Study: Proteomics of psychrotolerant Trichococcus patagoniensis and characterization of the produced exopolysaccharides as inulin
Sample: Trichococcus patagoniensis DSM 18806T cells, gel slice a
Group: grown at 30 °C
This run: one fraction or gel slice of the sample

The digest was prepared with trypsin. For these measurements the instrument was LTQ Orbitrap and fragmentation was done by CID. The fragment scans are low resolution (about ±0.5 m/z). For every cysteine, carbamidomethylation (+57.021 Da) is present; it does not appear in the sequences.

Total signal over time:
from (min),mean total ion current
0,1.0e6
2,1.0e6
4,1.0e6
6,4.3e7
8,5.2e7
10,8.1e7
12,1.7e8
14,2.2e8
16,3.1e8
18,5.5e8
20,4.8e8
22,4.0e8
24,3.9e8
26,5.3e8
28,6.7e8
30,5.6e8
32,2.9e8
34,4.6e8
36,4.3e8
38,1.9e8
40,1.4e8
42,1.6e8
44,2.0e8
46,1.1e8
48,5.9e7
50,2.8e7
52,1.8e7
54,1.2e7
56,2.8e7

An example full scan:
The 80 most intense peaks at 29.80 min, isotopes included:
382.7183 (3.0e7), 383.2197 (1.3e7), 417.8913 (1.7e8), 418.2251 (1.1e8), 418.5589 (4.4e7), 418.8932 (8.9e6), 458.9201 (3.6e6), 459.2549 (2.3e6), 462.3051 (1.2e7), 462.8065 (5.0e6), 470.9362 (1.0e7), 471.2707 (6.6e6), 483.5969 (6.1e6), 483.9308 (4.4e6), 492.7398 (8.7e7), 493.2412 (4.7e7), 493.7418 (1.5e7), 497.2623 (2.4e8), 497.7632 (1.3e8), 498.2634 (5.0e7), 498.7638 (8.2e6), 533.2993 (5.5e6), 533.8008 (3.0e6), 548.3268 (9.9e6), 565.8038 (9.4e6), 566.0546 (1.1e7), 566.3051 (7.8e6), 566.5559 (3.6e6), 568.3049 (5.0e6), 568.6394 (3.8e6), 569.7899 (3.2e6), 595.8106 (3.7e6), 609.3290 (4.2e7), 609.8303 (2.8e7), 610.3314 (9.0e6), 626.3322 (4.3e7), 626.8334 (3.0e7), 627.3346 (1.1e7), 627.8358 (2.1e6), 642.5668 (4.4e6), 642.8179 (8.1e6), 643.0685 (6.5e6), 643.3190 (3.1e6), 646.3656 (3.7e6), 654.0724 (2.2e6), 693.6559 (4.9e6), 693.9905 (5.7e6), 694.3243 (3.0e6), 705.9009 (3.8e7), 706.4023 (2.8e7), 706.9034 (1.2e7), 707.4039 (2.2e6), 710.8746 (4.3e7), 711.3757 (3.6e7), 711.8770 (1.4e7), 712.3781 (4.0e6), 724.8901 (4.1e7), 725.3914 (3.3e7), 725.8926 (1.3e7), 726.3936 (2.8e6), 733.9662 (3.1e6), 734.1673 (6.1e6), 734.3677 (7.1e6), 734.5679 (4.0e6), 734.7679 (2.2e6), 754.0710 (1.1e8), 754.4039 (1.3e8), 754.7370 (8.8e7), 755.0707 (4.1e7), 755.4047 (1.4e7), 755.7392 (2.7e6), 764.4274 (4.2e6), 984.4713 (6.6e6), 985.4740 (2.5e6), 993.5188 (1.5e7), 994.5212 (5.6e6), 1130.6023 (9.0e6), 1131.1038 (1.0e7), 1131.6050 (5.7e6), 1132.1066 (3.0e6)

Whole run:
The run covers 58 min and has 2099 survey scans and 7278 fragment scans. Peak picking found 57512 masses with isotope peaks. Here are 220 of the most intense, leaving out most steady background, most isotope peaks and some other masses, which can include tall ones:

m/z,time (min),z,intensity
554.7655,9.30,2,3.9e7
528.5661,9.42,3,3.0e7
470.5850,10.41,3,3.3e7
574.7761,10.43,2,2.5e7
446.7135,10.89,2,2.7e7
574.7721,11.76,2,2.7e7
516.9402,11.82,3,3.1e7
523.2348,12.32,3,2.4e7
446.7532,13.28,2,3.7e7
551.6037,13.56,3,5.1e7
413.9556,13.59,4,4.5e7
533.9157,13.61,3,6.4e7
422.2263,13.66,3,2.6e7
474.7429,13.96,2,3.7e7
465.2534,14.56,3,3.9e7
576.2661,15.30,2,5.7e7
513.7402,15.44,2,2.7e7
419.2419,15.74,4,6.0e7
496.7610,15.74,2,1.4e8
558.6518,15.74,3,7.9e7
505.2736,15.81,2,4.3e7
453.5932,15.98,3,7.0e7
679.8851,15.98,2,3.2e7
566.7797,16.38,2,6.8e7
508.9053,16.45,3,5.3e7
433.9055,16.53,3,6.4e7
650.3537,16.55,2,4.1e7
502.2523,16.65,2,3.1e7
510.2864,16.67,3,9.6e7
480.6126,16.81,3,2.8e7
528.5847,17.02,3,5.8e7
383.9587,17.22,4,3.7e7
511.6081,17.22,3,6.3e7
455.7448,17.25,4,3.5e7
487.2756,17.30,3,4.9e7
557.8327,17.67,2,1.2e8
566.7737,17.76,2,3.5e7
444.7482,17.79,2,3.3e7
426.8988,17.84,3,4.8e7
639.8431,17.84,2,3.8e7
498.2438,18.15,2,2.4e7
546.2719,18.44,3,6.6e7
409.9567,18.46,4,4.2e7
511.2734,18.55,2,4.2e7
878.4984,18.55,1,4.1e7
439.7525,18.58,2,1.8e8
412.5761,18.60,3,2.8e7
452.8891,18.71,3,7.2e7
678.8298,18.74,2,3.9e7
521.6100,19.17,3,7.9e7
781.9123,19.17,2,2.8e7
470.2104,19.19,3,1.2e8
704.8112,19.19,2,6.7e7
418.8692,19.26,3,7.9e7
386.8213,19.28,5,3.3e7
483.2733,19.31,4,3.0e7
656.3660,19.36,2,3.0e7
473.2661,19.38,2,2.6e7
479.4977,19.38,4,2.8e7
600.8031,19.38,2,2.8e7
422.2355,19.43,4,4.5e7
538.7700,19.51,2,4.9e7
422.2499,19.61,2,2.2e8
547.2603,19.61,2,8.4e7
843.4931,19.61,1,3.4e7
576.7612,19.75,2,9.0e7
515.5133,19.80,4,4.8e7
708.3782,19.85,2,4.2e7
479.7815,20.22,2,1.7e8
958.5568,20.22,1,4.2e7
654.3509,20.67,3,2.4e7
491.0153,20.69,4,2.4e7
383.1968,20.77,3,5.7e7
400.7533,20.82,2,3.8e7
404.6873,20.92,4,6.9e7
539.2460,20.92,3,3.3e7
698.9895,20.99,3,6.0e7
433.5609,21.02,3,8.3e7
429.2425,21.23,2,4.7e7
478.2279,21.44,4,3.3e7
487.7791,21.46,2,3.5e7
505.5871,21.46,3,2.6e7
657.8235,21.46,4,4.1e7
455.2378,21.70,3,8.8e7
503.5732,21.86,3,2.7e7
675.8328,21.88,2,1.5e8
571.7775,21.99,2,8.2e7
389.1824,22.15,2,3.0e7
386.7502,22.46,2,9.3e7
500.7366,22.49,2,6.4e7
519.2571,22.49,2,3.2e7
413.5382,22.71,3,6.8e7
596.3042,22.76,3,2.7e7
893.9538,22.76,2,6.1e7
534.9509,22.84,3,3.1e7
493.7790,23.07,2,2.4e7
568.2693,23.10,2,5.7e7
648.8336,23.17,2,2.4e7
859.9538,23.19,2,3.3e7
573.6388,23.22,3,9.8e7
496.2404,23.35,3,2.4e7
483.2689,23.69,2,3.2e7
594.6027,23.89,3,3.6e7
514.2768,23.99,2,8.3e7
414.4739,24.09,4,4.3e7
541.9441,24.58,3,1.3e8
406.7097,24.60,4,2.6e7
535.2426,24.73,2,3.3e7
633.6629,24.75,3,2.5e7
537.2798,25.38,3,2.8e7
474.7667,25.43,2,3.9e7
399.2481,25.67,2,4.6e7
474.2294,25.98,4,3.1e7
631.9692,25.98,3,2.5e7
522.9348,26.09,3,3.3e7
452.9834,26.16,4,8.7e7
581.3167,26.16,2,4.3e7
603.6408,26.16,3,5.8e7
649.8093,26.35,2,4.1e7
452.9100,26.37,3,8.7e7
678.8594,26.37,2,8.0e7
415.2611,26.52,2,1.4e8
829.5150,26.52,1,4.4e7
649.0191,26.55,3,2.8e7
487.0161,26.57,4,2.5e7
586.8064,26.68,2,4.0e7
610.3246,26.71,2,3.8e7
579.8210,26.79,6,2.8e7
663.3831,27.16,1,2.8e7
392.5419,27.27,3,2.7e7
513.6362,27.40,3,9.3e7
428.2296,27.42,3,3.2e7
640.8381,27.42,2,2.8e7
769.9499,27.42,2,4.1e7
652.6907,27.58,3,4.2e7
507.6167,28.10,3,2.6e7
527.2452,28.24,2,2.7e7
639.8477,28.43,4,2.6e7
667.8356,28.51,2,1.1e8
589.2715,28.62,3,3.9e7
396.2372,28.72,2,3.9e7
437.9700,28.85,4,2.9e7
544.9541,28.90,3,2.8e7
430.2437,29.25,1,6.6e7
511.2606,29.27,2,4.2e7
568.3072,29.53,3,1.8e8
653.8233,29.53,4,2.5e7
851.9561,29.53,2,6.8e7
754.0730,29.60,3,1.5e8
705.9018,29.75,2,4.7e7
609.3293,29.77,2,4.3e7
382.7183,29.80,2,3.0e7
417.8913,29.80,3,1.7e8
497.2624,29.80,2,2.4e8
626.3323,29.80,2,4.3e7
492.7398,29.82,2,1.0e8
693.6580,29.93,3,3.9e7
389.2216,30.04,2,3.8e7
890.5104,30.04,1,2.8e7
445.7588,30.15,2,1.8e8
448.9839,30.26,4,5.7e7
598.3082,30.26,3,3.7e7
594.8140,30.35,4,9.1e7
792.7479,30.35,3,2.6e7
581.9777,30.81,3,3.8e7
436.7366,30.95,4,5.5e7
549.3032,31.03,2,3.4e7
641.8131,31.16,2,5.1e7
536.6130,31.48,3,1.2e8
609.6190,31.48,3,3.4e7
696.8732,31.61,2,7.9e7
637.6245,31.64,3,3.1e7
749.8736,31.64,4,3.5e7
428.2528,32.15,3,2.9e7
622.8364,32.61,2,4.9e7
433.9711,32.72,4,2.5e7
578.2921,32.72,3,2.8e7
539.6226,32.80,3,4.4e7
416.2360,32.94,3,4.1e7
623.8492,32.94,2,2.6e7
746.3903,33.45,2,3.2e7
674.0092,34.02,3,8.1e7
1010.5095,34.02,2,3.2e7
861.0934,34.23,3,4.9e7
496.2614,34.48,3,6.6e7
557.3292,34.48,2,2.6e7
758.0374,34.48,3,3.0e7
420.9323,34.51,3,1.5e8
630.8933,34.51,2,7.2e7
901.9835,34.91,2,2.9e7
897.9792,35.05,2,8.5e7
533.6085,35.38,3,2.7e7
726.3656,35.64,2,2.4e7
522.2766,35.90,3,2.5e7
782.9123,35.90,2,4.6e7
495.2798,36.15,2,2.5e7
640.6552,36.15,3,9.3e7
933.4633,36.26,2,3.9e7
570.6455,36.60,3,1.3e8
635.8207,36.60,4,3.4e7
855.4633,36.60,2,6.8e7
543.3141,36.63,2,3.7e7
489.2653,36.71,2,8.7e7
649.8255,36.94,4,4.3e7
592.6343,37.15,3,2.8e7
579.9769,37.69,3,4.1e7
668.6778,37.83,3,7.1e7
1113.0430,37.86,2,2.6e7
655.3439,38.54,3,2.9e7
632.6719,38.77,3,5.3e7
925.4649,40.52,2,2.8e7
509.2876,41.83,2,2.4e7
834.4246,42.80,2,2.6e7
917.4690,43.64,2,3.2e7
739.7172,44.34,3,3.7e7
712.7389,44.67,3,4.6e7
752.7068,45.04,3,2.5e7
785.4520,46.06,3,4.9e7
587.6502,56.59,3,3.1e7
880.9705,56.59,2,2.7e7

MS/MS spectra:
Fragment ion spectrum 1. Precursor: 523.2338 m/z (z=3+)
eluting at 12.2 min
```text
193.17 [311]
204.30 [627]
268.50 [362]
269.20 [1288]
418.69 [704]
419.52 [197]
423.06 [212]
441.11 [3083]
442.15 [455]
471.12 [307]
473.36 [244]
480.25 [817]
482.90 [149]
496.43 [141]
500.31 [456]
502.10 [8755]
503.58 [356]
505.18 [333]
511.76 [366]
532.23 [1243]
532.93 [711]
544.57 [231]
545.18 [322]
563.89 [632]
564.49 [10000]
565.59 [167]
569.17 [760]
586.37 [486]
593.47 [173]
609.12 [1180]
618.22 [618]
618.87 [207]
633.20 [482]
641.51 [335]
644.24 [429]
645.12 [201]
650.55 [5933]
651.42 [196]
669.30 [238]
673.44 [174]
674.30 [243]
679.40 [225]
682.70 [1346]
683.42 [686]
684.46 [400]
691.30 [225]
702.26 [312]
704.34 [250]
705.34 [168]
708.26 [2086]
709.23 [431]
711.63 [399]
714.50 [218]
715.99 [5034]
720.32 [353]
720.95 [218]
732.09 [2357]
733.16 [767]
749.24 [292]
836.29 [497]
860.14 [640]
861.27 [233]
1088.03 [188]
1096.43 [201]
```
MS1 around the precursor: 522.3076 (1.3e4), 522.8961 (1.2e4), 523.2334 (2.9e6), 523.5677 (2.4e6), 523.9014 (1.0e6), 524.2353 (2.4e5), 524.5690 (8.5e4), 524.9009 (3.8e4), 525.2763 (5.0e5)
Annotation:
mz,ion
269.20,b2
418.69,y7²⁺
423.06,b4-H2O
441.11,b4
442.15,b4 13C
480.25,y4 or b9²⁺
500.31,y8²⁺
564.49,y10²⁺
569.17,b6
609.12,y5
618.22,b11²⁺
650.55,y12²⁺
682.70,b12²⁺
708.26,y6
709.23,y6 13C
715.99,y13²⁺
732.09,b7
733.16,b7 13C
836.29,y7
Matches: {"HMGDAGYKVEM[Oxidation]EGK": 0.99}
Source protein: Chaperone protein DnaK (dnaK, A0A2T5ILN3)

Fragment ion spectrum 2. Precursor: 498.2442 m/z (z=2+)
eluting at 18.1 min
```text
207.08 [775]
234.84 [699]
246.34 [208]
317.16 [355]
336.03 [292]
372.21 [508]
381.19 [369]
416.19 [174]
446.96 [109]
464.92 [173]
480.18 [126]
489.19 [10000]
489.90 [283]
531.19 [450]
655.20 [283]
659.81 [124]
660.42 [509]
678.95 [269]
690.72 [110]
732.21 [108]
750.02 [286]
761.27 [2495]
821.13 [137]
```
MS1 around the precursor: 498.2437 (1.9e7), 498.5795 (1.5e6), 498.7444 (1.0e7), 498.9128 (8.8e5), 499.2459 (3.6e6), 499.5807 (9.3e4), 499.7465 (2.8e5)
Annotation:
mz,ion
207.08,a2
234.84,b2
317.16,y3
336.03,b3
372.21,y7-H2O²⁺
381.19,y7²⁺
489.19,precursor-H2O²⁺
531.19,y5
732.21,b7-H2O
761.27,y7
Matches: {"SFTEDVAAR": 0.99}
Source protein: Transketolase (C8U37_12017, A0A2T5ID67)

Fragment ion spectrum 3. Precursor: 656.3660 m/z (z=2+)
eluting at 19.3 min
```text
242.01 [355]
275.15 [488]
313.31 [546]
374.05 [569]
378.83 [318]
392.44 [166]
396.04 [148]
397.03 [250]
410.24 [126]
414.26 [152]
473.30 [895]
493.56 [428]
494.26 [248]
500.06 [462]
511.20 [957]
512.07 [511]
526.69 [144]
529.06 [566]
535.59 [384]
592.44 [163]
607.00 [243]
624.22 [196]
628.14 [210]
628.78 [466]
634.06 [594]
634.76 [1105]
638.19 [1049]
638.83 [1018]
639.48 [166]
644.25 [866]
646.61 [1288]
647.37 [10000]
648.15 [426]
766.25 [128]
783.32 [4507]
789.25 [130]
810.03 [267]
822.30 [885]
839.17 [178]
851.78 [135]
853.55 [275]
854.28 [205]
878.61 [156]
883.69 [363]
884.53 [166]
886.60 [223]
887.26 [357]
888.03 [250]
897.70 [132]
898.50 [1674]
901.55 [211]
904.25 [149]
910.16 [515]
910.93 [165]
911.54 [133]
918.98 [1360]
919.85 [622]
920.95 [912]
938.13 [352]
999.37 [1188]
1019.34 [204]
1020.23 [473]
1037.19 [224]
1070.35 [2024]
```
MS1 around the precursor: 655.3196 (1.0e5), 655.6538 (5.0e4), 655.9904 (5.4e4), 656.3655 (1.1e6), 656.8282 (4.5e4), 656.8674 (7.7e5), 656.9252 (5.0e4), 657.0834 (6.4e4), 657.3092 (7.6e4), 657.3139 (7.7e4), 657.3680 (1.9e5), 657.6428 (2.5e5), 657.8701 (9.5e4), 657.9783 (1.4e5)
Annotation:
mz,ion
242.01,b2
275.15,y2
374.05,y3
397.03,b4-NH3
473.30,y4
511.20,b5-H2O
529.06,b5
647.37,precursor-H2O²⁺
783.32,y7
822.30,b8-NH3
898.50,y8
999.37,y9
1019.34,b10-H2O
1070.35,y10
Matches: {"QLATDPNVVVQK": 0.99}
Source protein: Peptide/nickel transport system substrate-binding protein/oligopeptide transport system substrate-binding protein (C8U37_10839, A0A2T5IKX0)

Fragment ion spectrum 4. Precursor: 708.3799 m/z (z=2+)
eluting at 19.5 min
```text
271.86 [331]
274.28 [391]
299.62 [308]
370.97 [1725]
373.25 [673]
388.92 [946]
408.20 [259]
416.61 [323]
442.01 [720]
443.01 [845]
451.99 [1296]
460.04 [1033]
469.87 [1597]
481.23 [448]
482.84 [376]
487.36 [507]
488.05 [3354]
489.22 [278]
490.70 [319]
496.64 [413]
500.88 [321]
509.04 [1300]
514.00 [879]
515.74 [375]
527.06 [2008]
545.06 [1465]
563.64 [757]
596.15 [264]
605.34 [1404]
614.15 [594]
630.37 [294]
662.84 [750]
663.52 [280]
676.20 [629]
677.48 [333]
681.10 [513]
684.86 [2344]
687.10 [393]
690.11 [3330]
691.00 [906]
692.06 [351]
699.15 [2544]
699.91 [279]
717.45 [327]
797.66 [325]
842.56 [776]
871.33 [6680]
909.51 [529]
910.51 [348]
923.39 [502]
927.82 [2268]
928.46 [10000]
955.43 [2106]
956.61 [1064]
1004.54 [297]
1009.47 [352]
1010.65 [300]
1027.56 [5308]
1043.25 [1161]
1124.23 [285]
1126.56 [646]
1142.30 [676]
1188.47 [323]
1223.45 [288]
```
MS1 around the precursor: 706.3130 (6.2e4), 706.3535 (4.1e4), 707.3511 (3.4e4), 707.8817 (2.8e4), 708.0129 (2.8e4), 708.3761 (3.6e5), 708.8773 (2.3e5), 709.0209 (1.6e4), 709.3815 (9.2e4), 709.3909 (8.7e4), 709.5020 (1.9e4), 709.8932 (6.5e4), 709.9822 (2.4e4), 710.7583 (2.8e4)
Annotation:
mz,ion
271.86,b3-H2O
370.97,b4-H2O
373.25,y3
388.92,b4
460.04,a5
469.87,b5-H2O
488.05,b5
489.22,b5 13C
514.00,y11²⁺
527.06,b6-H2O
545.06,b6
563.64,y12²⁺
605.34,y13-H2O²⁺
681.10,b8-H2O
871.33,y9
928.46,y10
1009.47,y11-H2O
1027.56,y11
1043.25,b12
1124.23,b13-H2O
1126.56,y12
1142.30,b13
1223.45,b14-H2O
Matches: {"TSTVVGPGSDAAVVR": 0.99}
Source protein: Phosphoribosylformylglycinamidine synthase subunit PurL (purL, A0A2T5IIH5)

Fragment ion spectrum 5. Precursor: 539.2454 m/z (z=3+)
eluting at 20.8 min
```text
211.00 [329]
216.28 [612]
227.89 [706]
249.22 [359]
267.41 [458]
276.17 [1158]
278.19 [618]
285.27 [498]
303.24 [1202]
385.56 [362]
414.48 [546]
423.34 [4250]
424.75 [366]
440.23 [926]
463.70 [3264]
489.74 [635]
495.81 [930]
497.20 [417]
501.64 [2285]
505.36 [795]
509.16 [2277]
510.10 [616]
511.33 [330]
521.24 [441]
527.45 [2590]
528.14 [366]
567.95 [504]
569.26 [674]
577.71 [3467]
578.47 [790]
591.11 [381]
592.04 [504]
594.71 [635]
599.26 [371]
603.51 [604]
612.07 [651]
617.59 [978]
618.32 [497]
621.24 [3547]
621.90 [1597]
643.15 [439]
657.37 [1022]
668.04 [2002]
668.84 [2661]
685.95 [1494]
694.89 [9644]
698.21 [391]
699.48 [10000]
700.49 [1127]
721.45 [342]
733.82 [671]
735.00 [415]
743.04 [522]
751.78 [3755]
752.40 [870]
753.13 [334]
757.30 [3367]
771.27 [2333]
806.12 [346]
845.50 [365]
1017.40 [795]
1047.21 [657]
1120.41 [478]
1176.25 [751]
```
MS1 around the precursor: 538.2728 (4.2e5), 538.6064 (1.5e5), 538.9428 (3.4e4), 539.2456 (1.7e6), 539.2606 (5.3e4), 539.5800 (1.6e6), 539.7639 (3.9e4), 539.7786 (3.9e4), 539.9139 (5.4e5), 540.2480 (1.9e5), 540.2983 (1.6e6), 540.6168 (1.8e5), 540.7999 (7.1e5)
Annotation:
mz,ion
303.24,y3
423.34,y7²⁺
440.23,y4
463.70,y12³⁺
495.81,y13-H2O³⁺
501.64,y13³⁺
509.16,y9²⁺
569.26,y5
577.71,y10²⁺
599.26,b5
621.24,y11²⁺
657.37,b11²⁺
685.95,b12²⁺ or y12-H2O²⁺
694.89,y12²⁺
698.21,y6
721.45,b13²⁺
751.78,y13²⁺
771.27,b7
845.50,y7
1017.40,y9
Matches: {"LNFSHGDFEEHGAR": 0.99}
Source protein: Pyruvate kinase (C8U37_10753, A0A2T5ILI6)

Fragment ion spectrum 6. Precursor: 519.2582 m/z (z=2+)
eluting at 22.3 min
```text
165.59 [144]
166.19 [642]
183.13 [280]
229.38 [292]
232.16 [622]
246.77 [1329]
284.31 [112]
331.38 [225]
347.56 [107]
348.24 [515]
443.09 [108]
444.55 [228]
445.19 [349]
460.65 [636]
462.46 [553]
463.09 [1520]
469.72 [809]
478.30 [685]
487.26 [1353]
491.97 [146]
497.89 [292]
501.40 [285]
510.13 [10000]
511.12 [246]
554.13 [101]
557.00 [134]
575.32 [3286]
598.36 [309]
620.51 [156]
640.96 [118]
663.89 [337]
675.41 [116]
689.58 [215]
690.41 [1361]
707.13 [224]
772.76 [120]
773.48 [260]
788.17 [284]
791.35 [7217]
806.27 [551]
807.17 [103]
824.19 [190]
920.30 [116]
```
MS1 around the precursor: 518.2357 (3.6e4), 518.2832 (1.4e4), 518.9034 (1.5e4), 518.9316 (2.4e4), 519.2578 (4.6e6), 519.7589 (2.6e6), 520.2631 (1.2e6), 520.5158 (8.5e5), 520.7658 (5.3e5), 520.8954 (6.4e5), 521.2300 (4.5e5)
Annotation:
mz,ion
232.16,y2
246.77,b2
331.38,y3
348.24,b3
445.19,b4-H2O
463.09,b4
469.72,y8²⁺
478.30,y4
510.13,precursor-H2O²⁺
575.32,y5
690.41,y6
707.13,b6
773.48,y7-H2O
791.35,y7
806.27,b7
807.17,b7 13C
Matches: {"VM[Oxidation]TDPFVGR": 0.99}
Source protein: Elongation factor G (fusA, A0A2T5IP98)

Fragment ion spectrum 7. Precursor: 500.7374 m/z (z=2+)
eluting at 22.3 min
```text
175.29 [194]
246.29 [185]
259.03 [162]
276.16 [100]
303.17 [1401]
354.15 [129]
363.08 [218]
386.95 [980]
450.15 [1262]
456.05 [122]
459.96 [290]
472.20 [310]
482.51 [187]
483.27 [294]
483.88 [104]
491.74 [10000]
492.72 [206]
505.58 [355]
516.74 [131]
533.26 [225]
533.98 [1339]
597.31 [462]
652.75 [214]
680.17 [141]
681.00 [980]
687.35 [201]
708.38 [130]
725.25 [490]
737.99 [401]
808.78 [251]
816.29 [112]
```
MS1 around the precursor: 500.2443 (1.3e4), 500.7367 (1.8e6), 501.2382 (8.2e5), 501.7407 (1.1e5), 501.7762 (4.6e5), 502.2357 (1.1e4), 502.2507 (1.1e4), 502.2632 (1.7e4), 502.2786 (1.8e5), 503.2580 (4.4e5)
Annotation:
mz,ion
303.17,y3
363.08,y6²⁺
386.95,b3-NH3
450.15,y4
491.74,precursor-H2O²⁺
533.26,b4-H2O
597.31,y5
725.25,y6
Matches: {"QM[Oxidation]QFFGAR": 0.99}
Source protein: Formate acetyltransferase (C8U37_10827, A0A2T5IKY9)

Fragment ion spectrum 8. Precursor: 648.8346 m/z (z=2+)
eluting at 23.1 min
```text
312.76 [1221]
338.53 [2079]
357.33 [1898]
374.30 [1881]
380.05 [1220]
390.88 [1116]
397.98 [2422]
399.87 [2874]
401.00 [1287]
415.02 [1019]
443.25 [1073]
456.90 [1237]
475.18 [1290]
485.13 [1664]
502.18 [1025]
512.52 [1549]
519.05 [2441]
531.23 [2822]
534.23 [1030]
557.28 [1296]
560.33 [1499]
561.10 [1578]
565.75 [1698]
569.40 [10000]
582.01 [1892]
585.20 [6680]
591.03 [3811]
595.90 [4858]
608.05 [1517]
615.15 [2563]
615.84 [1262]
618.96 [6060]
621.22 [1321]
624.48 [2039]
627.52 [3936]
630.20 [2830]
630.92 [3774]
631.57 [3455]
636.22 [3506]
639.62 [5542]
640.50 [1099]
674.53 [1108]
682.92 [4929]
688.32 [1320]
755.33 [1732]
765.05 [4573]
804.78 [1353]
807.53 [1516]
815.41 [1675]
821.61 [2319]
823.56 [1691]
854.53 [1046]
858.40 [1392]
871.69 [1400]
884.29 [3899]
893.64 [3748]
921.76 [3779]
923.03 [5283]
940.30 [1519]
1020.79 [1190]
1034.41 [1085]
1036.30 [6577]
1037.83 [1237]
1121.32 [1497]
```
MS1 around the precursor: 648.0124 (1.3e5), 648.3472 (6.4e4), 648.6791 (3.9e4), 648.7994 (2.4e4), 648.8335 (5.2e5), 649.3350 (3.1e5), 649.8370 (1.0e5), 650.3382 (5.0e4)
Annotation:
mz,ion
456.90,b4-H2O
636.22,y5
639.62,precursor-H2O²⁺
765.05,y6
923.03,y8
1036.30,y9
Matches: {"M[Oxidation]ILTGEYVAQR": 0.95}
Source protein: Oligopeptide transport system substrate-binding protein (C8U37_10833, A0A2T5IKW5)

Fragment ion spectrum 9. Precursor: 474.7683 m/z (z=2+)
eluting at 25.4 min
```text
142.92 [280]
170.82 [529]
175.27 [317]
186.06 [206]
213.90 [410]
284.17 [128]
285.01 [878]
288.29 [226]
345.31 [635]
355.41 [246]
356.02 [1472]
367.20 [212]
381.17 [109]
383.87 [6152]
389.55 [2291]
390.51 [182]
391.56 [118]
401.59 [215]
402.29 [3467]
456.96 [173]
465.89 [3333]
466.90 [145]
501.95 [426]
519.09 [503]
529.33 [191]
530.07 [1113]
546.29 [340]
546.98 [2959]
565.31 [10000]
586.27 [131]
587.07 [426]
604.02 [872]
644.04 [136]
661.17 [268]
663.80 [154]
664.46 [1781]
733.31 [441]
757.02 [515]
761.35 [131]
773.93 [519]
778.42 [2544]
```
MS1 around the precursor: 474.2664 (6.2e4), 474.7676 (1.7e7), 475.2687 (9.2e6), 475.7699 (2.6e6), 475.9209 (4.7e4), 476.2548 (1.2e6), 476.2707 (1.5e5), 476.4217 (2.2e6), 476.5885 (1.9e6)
Annotation:
mz,ion
142.92,a2
170.82,b2
285.01,b3
288.29,y2
345.31,y3
356.02,a4
367.20,b4-NH3
383.87,b4
389.55,y7²⁺
402.29,y4
465.89,precursor-H2O²⁺
519.09,a5
530.07,b5-NH3
546.98,b5
565.31,y5
587.07,b6-NH3
604.02,b6
661.17,b7
664.46,y6
778.42,y7
Matches: {"GLNVYGGIR": 0.99}
Source protein: Formate acetyltransferase (C8U37_10680, A0A2T5IM95)

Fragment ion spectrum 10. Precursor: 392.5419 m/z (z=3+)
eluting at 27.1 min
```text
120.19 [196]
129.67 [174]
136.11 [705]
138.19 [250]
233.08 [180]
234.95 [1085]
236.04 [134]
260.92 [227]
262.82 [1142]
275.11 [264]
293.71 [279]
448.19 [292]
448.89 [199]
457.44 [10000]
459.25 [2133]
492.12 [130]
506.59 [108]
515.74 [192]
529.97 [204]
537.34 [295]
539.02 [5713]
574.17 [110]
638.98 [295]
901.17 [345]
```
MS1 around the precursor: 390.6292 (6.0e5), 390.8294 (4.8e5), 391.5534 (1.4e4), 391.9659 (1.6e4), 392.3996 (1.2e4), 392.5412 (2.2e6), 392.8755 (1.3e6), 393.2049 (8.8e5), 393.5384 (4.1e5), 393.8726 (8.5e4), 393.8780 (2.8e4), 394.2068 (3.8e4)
Annotation:
mz,ion
136.11,Imm-Y
138.19,y2²⁺
234.95,a2
262.82,b2
275.11,y2
448.19,y8-H2O²⁺
457.44,y8²⁺
492.12,b5
537.34,y4
539.02,y9²⁺
638.98,b6
901.17,b8
Matches: {"VYGTAFFDKK": 0.99}
Source protein: Threonine--tRNA ligase (thrS, A0A2T5IQX5)

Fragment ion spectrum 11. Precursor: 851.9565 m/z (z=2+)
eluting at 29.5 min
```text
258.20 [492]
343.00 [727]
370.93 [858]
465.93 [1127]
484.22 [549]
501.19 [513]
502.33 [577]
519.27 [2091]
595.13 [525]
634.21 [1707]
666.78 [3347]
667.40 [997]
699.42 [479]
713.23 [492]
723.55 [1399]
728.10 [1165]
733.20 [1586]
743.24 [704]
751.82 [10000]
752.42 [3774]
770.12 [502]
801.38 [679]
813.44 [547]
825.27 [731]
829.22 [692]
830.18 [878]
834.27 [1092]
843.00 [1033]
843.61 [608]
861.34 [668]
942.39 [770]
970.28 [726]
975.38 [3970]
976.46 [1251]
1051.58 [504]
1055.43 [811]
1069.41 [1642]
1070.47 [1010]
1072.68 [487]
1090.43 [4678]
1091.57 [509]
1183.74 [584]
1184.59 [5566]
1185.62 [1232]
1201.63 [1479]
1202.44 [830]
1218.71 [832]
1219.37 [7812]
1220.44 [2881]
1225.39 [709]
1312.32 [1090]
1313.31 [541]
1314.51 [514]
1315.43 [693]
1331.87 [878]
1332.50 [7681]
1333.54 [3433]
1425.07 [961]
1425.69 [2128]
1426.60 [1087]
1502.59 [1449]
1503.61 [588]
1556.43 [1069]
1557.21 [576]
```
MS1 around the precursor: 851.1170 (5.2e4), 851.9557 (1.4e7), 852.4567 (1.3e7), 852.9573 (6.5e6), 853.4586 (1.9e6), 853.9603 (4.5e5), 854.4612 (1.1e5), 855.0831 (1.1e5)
Annotation:
mz,ion
343.00,a4
370.93,b4
484.22,b5
501.19,y4-H2O
519.27,y4
595.13,b6-H2O
634.21,y5
666.78,y11²⁺
713.23,b13²⁺
723.55,y12²⁺
728.10,b7
733.20,y6
751.82,y13²⁺
801.38,y14²⁺
825.27,b8-NH3
843.00,precursor-H2O²⁺
861.34,y7
942.39,a9
970.28,b9
975.38,y8
976.46,y8 13C
1069.41,b10
1070.47,b10 13C
1090.43,y9
1091.57,y9 13C
1184.59,b11
1185.62,b11 13C
1219.37,y10
1220.44,y10 13C
1315.43,y11-NH3
1332.50,y11
1333.54,y11 13C
1425.69,b13
1426.60,b13 13C
1502.59,y13
1503.61,y13 13C
Matches: {"TVGIIEDNKVDQIMK": 0.99}
Source protein: Aldehyde-alcohol dehydrogenase (C8U37_1337, A0A2T5I843)

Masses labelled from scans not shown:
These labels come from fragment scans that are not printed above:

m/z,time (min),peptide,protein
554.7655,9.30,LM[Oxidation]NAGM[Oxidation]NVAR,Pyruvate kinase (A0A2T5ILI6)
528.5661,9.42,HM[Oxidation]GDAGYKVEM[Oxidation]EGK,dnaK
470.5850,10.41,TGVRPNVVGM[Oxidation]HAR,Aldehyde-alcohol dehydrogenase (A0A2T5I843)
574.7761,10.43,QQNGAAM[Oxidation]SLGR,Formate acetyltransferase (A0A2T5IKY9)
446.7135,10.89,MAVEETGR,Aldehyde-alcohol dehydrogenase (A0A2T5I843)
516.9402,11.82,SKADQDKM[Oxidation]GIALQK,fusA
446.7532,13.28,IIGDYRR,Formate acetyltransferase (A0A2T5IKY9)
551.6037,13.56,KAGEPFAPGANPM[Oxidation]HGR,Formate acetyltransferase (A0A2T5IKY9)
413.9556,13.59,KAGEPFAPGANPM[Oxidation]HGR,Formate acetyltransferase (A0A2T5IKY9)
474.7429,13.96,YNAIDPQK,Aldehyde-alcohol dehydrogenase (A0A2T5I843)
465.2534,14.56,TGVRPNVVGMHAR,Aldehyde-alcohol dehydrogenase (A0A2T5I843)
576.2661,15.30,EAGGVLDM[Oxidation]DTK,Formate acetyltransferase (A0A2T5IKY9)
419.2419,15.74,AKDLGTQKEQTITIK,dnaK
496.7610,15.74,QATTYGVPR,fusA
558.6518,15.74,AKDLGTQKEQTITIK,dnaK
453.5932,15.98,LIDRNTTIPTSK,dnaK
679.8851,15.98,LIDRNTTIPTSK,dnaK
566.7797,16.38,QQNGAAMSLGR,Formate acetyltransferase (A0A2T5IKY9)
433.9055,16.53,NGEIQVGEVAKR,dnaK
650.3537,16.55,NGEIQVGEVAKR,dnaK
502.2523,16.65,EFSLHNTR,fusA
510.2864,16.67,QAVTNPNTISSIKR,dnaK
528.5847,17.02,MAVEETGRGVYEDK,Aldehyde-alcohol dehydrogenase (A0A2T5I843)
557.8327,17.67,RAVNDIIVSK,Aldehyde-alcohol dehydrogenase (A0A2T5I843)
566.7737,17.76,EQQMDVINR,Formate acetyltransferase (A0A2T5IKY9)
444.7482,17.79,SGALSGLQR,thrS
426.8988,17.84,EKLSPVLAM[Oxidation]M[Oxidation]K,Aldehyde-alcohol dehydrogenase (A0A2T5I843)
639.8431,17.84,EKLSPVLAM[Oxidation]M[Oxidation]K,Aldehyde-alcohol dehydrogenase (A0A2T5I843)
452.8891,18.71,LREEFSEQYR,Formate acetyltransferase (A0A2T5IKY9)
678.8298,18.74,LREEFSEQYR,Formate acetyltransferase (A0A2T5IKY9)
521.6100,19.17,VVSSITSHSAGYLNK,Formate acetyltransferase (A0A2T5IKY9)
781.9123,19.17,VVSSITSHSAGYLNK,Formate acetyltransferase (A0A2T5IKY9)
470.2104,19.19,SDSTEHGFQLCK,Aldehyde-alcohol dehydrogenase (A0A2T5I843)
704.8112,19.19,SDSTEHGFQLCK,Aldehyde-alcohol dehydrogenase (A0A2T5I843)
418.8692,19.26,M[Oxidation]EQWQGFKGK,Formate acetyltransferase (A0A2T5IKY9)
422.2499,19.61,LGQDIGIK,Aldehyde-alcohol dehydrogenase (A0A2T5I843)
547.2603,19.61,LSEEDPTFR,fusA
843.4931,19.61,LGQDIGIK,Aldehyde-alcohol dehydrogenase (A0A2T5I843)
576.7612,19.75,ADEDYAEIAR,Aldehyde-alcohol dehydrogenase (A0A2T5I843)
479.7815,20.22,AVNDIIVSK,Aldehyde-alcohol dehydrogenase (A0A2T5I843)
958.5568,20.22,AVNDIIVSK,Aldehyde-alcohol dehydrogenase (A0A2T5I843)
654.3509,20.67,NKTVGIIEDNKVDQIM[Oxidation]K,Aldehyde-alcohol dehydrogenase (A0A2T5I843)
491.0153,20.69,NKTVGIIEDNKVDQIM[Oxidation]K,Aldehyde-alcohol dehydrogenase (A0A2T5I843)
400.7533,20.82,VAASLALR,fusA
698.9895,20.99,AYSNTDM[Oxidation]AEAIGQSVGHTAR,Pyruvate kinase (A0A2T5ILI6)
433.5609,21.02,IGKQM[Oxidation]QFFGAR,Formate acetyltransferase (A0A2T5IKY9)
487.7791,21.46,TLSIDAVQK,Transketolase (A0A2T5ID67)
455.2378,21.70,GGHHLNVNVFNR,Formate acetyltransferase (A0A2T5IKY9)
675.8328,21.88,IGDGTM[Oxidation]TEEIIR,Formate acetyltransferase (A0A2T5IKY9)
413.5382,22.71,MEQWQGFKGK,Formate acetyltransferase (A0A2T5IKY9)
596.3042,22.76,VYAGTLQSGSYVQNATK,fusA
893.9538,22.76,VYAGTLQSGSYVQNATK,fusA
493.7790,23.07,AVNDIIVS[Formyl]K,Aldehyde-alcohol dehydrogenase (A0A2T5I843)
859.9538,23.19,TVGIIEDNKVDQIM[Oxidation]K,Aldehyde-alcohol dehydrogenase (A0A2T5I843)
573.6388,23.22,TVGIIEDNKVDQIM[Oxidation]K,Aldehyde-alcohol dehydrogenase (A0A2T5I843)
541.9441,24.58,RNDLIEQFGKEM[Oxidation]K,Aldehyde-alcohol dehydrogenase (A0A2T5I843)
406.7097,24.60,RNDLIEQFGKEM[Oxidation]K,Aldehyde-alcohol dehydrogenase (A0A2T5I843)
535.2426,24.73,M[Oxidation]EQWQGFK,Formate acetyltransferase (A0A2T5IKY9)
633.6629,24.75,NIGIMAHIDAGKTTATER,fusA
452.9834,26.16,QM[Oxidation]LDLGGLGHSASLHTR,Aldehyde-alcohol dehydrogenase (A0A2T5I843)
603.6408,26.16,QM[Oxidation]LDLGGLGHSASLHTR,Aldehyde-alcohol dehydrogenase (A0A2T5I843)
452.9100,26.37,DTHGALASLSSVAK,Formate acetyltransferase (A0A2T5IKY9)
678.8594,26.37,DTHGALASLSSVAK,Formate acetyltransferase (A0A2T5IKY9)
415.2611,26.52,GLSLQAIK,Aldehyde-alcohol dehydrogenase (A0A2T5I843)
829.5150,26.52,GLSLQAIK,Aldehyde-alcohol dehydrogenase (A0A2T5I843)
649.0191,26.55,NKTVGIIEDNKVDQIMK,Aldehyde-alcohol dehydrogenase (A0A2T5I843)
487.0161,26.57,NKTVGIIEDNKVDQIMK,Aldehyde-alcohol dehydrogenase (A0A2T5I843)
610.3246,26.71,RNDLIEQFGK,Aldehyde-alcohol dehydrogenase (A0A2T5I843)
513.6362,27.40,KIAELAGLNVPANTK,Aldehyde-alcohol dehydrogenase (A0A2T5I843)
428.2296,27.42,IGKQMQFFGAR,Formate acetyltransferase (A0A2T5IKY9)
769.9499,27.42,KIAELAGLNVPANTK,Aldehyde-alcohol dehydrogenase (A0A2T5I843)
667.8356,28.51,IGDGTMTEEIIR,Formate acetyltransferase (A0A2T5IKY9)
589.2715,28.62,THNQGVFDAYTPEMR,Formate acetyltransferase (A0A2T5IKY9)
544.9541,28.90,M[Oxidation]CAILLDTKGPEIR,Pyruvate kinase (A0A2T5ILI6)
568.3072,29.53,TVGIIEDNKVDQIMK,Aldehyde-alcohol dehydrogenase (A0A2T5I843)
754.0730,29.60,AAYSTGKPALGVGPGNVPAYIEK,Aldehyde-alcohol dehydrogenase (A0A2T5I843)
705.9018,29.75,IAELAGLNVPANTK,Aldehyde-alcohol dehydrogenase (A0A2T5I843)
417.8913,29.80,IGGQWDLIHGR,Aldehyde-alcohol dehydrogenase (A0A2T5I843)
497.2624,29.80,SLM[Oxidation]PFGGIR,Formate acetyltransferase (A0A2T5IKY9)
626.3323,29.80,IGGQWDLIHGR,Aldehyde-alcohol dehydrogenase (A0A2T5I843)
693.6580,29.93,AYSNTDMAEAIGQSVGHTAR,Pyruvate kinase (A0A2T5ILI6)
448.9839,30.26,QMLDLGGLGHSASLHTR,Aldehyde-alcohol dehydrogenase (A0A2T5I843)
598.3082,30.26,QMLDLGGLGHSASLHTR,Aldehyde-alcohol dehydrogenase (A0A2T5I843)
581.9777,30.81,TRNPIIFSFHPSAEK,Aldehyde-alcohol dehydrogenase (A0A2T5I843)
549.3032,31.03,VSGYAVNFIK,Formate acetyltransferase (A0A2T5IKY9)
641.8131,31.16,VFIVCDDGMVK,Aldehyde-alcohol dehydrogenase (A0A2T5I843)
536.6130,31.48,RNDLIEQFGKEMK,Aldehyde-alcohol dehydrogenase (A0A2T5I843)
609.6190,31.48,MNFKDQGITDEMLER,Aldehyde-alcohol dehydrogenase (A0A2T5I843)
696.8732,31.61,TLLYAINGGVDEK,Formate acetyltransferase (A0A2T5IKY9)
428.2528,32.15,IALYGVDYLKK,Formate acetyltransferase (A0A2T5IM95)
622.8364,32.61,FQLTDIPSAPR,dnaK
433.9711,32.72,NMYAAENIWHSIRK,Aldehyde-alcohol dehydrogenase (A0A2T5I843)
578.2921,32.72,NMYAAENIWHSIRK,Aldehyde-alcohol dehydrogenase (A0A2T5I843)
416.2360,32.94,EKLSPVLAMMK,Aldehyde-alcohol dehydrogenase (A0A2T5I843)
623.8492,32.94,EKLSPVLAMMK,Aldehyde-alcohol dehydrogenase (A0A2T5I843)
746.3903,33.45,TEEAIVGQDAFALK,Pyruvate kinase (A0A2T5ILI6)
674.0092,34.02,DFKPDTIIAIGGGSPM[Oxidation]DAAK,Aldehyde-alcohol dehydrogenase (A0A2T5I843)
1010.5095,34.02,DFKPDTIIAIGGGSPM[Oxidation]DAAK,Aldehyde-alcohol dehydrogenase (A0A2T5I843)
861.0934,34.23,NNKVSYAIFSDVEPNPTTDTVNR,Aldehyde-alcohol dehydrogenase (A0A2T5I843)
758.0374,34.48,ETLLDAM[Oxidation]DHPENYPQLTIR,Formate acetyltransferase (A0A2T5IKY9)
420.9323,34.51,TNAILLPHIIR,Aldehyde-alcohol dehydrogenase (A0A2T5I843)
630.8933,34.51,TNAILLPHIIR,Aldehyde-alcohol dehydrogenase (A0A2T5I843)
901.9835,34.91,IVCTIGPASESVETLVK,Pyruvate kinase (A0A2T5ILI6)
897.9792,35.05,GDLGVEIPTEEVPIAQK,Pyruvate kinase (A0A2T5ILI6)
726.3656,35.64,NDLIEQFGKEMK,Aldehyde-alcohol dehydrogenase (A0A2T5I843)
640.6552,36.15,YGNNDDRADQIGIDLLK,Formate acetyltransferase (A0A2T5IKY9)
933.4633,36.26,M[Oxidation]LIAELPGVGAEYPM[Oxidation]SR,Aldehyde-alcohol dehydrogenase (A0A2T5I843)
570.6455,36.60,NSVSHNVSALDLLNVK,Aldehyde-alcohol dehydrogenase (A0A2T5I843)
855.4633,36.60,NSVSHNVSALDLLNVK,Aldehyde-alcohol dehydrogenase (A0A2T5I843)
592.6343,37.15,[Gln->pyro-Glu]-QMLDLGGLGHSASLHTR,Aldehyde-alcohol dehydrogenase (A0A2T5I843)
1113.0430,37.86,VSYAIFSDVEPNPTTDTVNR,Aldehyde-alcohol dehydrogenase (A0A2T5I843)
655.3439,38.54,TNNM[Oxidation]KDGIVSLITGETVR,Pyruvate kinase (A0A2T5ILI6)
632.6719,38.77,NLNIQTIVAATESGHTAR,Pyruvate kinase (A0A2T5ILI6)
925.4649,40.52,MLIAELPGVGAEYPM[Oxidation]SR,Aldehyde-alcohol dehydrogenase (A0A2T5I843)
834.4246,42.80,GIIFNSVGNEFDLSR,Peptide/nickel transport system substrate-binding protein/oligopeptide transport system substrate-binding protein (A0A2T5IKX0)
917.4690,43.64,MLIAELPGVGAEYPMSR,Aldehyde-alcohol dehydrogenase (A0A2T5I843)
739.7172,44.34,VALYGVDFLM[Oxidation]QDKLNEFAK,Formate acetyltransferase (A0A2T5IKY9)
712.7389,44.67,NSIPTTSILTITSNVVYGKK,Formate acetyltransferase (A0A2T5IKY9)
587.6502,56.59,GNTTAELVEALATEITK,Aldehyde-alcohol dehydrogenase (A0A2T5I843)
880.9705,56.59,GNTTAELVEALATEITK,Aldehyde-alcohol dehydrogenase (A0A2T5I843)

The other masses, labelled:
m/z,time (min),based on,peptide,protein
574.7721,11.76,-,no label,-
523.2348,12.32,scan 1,HMGDAGYKVEM[Oxidation]EGK,dnaK
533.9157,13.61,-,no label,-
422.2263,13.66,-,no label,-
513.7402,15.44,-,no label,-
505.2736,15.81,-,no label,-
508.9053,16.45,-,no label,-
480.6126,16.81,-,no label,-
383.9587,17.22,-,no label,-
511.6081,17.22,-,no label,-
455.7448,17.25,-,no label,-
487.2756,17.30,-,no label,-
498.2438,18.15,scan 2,SFTEDVAAR,Transketolase (A0A2T5ID67)
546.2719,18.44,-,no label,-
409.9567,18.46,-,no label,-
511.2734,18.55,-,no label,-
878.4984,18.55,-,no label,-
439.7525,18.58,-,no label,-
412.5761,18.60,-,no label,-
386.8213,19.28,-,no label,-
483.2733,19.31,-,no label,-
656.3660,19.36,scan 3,QLATDPNVVVQK,Peptide/nickel transport system substrate-binding protein/oligopeptide transport system substrate-binding protein (A0A2T5IKX0)
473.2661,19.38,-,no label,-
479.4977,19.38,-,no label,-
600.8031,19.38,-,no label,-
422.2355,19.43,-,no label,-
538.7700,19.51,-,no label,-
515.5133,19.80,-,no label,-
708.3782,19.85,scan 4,TSTVVGPGSDAAVVR,purL
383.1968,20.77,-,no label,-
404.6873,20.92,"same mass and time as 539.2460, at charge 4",LNFSHGDFEEHGAR,Pyruvate kinase (A0A2T5ILI6)
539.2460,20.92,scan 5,LNFSHGDFEEHGAR,Pyruvate kinase (A0A2T5ILI6)
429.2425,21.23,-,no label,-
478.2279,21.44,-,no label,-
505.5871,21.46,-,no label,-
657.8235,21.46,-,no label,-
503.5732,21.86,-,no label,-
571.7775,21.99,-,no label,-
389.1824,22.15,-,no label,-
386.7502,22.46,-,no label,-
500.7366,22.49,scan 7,QM[Oxidation]QFFGAR,Formate acetyltransferase (A0A2T5IKY9)
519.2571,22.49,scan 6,VM[Oxidation]TDPFVGR,fusA
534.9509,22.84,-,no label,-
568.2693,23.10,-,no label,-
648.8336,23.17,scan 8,M[Oxidation]ILTGEYVAQR,Oligopeptide transport system substrate-binding protein (A0A2T5IKW5)
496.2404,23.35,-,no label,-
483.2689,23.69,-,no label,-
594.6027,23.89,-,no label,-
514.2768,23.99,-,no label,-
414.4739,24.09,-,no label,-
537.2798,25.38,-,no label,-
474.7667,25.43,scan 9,GLNVYGGIR,Formate acetyltransferase (A0A2T5IM95)
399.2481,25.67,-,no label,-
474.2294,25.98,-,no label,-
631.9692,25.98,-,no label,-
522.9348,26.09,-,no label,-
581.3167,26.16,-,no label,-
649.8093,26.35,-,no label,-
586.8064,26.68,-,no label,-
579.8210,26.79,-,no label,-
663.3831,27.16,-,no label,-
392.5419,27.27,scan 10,VYGTAFFDKK,thrS
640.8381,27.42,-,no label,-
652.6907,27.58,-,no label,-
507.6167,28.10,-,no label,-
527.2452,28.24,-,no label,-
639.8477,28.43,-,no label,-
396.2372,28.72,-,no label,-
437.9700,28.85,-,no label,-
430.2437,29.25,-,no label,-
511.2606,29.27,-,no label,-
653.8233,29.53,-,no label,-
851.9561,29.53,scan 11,TVGIIEDNKVDQIMK,Aldehyde-alcohol dehydrogenase (A0A2T5I843)
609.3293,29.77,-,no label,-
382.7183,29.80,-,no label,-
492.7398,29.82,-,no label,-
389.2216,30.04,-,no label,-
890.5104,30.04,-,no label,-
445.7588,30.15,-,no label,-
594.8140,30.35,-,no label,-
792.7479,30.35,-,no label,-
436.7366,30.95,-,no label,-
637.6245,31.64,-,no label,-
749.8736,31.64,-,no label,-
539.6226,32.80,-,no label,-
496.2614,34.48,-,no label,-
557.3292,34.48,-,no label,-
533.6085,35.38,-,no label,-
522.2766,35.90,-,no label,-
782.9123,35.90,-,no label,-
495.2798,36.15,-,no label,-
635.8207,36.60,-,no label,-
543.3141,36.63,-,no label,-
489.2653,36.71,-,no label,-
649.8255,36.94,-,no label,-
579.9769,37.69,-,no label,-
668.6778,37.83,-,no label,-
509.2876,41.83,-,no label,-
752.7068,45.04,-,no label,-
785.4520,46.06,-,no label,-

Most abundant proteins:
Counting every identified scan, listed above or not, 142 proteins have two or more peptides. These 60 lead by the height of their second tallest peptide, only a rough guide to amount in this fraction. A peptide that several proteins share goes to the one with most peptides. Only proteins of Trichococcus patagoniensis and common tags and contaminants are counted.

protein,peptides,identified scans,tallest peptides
"Formate acetyltransferase (C8U37_10827, A0A2T5IKY9)",76,212,2.4e8 2.4e8 1.5e8
"Aldehyde-alcohol dehydrogenase (C8U37_1337, A0A2T5I843)",115,301,2.2e8 1.8e8 1.8e8
"Elongation factor G (fusA, A0A2T5IP98)",65,126,1.4e8 8.4e7 6.1e7
"Chaperone protein DnaK (dnaK, A0A2T5ILN3)",45,92,9.6e7 7.9e7 7.0e7
"Pyruvate kinase (C8U37_10753, A0A2T5ILI6)",43,88,8.5e7 6.0e7 5.3e7
"Formate acetyltransferase (C8U37_10680, A0A2T5IM95)",51,85,3.9e7 2.9e7 1.8e7
"Threonine--tRNA ligase (thrS, A0A2T5IQX5)",22,31,3.3e7 2.7e7 1.6e7
"Peptide/nickel transport system substrate-binding protein/oligopeptide transport system substrate-binding protein (C8U37_10839, A0A2T5IKX0)",17,25,3.0e7 2.6e7 1.6e7
"Transketolase (C8U37_12017, A0A2T5ID67)",23,36,3.5e7 2.4e7 1.1e7
"Oligopeptide transport system substrate-binding protein (C8U37_10833, A0A2T5IKW5)",18,28,4.7e7 2.4e7 1.0e7
"Phosphoribosylformylglycinamidine synthase subunit PurL (purL, A0A2T5IIH5)",32,66,4.2e7 2.0e7 1.7e7
"P-type Ca(2+) transporter (C8U37_10563, A0A2T5IMW7)",39,62,2.1e7 1.8e7 7.2e6
"Phosphoenolpyruvate-protein phosphotransferase (C8U37_10192, A0A2T5IR09)",28,49,2.3e7 1.7e7 1.4e7
"Large ribosomal subunit assembly factor BipA (bipA, A0A2T5IRC9)",26,55,2.0e7 1.6e7 1.4e7
"Trigger factor (tig, A0A2T5ILQ5)",22,39,1.9e7 1.6e7 1.3e7
"Polyribonucleotide nucleotidyltransferase (pnp, A0A2T5IRH4)",37,50,1.3e7 1.3e7 1.2e7
"ATP-dependent zinc metalloprotease FtsH (ftsH, A0A2T5IPB1)",19,21,1.6e7 1.3e7 1.3e7
"Aconitate hydratase (C8U37_101223, A0A2T5IRD3)",35,55,1.5e7 1.2e7 1.2e7
"Phosphoglucomutase (C8U37_106131, A0A2T5IMG8)",17,21,1.1e7 1.1e7 7.7e6
"Isoleucine--tRNA ligase (ileS, A0A2T5IR36)",37,42,1.5e7 1.0e7 9.9e6
"Alanine--tRNA ligase (alaS, A0A2T5IR94)",30,34,1.6e7 1.0e7 6.3e6
"1,4-alpha-glucan branching enzyme GlgB (glgB, A0A2T5IN37)",22,26,1.2e7 1.0e7 8.9e6
"V-type ATP synthase alpha chain (atpA, A0A2T5IRF4)",23,41,1.2e7 9.9e6 8.1e6
"Translation initiation factor IF-2 (infB, A0A2T5IKA0)",31,40,1.1e7 8.0e6 6.9e6
"Amino acid ABC transporter substrate-binding protein (PAAT family) /amino acid ABC transporter membrane protein (PAAT family) (C8U37_12315, A0A2T5IBW2)",12,16,1.3e7 8.0e6 4.6e6
"Elongation factor Tu (tuf, A0A2T5IP87)",13,16,8.3e6 7.6e6 3.6e6
"Glutamate synthase (NADH) large subunit (C8U37_10539, A0A2T5IMV9)",49,62,7.9e6 7.4e6 7.1e6
"Valine--tRNA ligase (valS, A0A2T5IR62)",28,41,8.3e6 6.1e6 3.5e6
"Leucine--tRNA ligase (leuS, A0A2T5IKM5)",25,33,8.8e6 5.1e6 4.9e6
"Aspartate--tRNA ligase (aspS, A0A2T5IKC0)",22,29,6.2e6 5.1e6 4.0e6
"CTP synthase (pyrG, A0A2T5IF39)",13,17,7.9e6 5.1e6 3.5e6
"Protein translocase subunit SecA (secA, A0A2T5IMH3)",45,55,9.6e6 4.7e6 2.6e6
"ATP-dependent Clp protease ATP-binding subunit ClpC (C8U37_12244, A0A2T5IC84)",17,23,6.0e6 4.6e6 3.4e6
"ATP-dependent Clp protease ATP-binding subunit ClpE (C8U37_10190, A0A2T5IR01)",22,27,6.2e6 4.3e6 3.9e6
"DNA-directed RNA polymerase subunit beta' (rpoC, A0A2T5IJC0)",22,26,9.3e6 4.1e6 2.5e6
"DhaL domain-containing protein (C8U37_12628, A0A2T5IAE7)",13,16,6.3e6 4.1e6 1.1e6
"DNA gyrase subunit A (gyrA, A0A2T5IIJ2)",12,13,6.4e6 4.1e6 2.2e6
"Methionine--tRNA ligase (metG, A0A2T5IPC9)",22,32,9.3e6 3.9e6 3.0e6
"Glycine--tRNA ligase beta subunit (glyS, A0A2T5IKB5)",16,20,4.2e6 3.7e6 3.5e6
"Glutamine--fructose-6-phosphate aminotransferase [isomerizing] (glmS, A0A2T5INW7)",21,28,4.7e6 3.6e6 2.9e6
"Ribonucleoside-triphosphate reductase class III catalytic subunit (C8U37_11194, A0A2T5IJN1)",15,16,3.9e6 3.1e6 3.0e6
"Pyruvate carboxylase (C8U37_10548, A0A2T5IMW3)",39,57,7.8e6 2.7e6 2.3e6
"Phenylalanine--tRNA ligase beta subunit (pheT, A0A2T5IKM8)",23,31,4.1e6 2.7e6 1.8e6
"Keratin, type I cytoskeletal 10 (KRT10, P13645, Homo sapiens), a common contaminant",8,11,4.8e6 2.6e6 2.2e6
"Keratin, type I cytoskeletal 9 (KRT9, P35527, Homo sapiens), a common contaminant",6,6,3.7e6 2.6e6 1.8e6
"DNA topoisomerase 1 (topA, A0A2T5IKX9)",9,9,3.4e6 2.5e6 1.2e6
"Bifunctional purine biosynthesis protein PurH (purH, A0A2T5III6)",6,7,2.5e6 2.5e6 1.1e6
"tRNA uridine 5-carboxymethylaminomethyl modification enzyme MnmG (mnmG, A0A2T5IIG2)",15,19,2.6e6 2.4e6 1.7e6
"Septation ring formation regulator EzrA (ezrA, A0A2T5IR57)",13,17,7.6e6 2.2e6 1.9e6
"N-acetylmuramoyl-L-alanine amidase (C8U37_102149, A0A2T5IQF5)",7,8,4.2e6 2.2e6 1.8e6
"ATP-dependent DNA helicase (C8U37_10698, A0A2T5IMH2)",10,11,2.9e6 2.0e6 4.7e5
"carbamoyl-phosphate synthase (glutamine-hydrolyzing) (C8U37_1349, A0A2T5I7R2)",5,6,4.5e6 2.0e6 9.7e5
"DNA-directed RNA polymerase subunit beta (rpoB, A0A2T5IJE2)",27,34,4.8e6 1.9e6 1.6e6
"3-oxoacyl-[acyl-carrier-protein] reductase (C8U37_10975, A0A2T5IKF3)",7,7,1.9e6 1.9e6 1.8e6
"Dihydrolipoamide acetyltransferase component of pyruvate dehydrogenase complex (C8U37_101219, A0A2T5IRD0)",17,25,2.5e6 1.8e6 1.4e6
"Keratin, type II cytoskeletal 1 (KRT1, P04264, Homo sapiens), a common contaminant",11,13,3.8e6 1.7e6 8.0e5
"V/A-type H+-transporting ATPase subunit I (C8U37_101249, A0A2T5IRF8)",6,7,1.7e6 1.6e6 1.3e6
"DNA gyrase subunit B (gyrB, A0A2T5IIJ3)",16,18,2.7e6 1.5e6 1.1e6
"DNA helicase-2/ATP-dependent DNA helicase PcrA (C8U37_11446, A0A2T5IHK1)",13,15,2.7e6 1.5e6 1.2e6
"Alpha-1,4 glucan phosphorylase (C8U37_105122, A0A2T5IN29)",13,13,2.8e6 1.5e6 1.0e6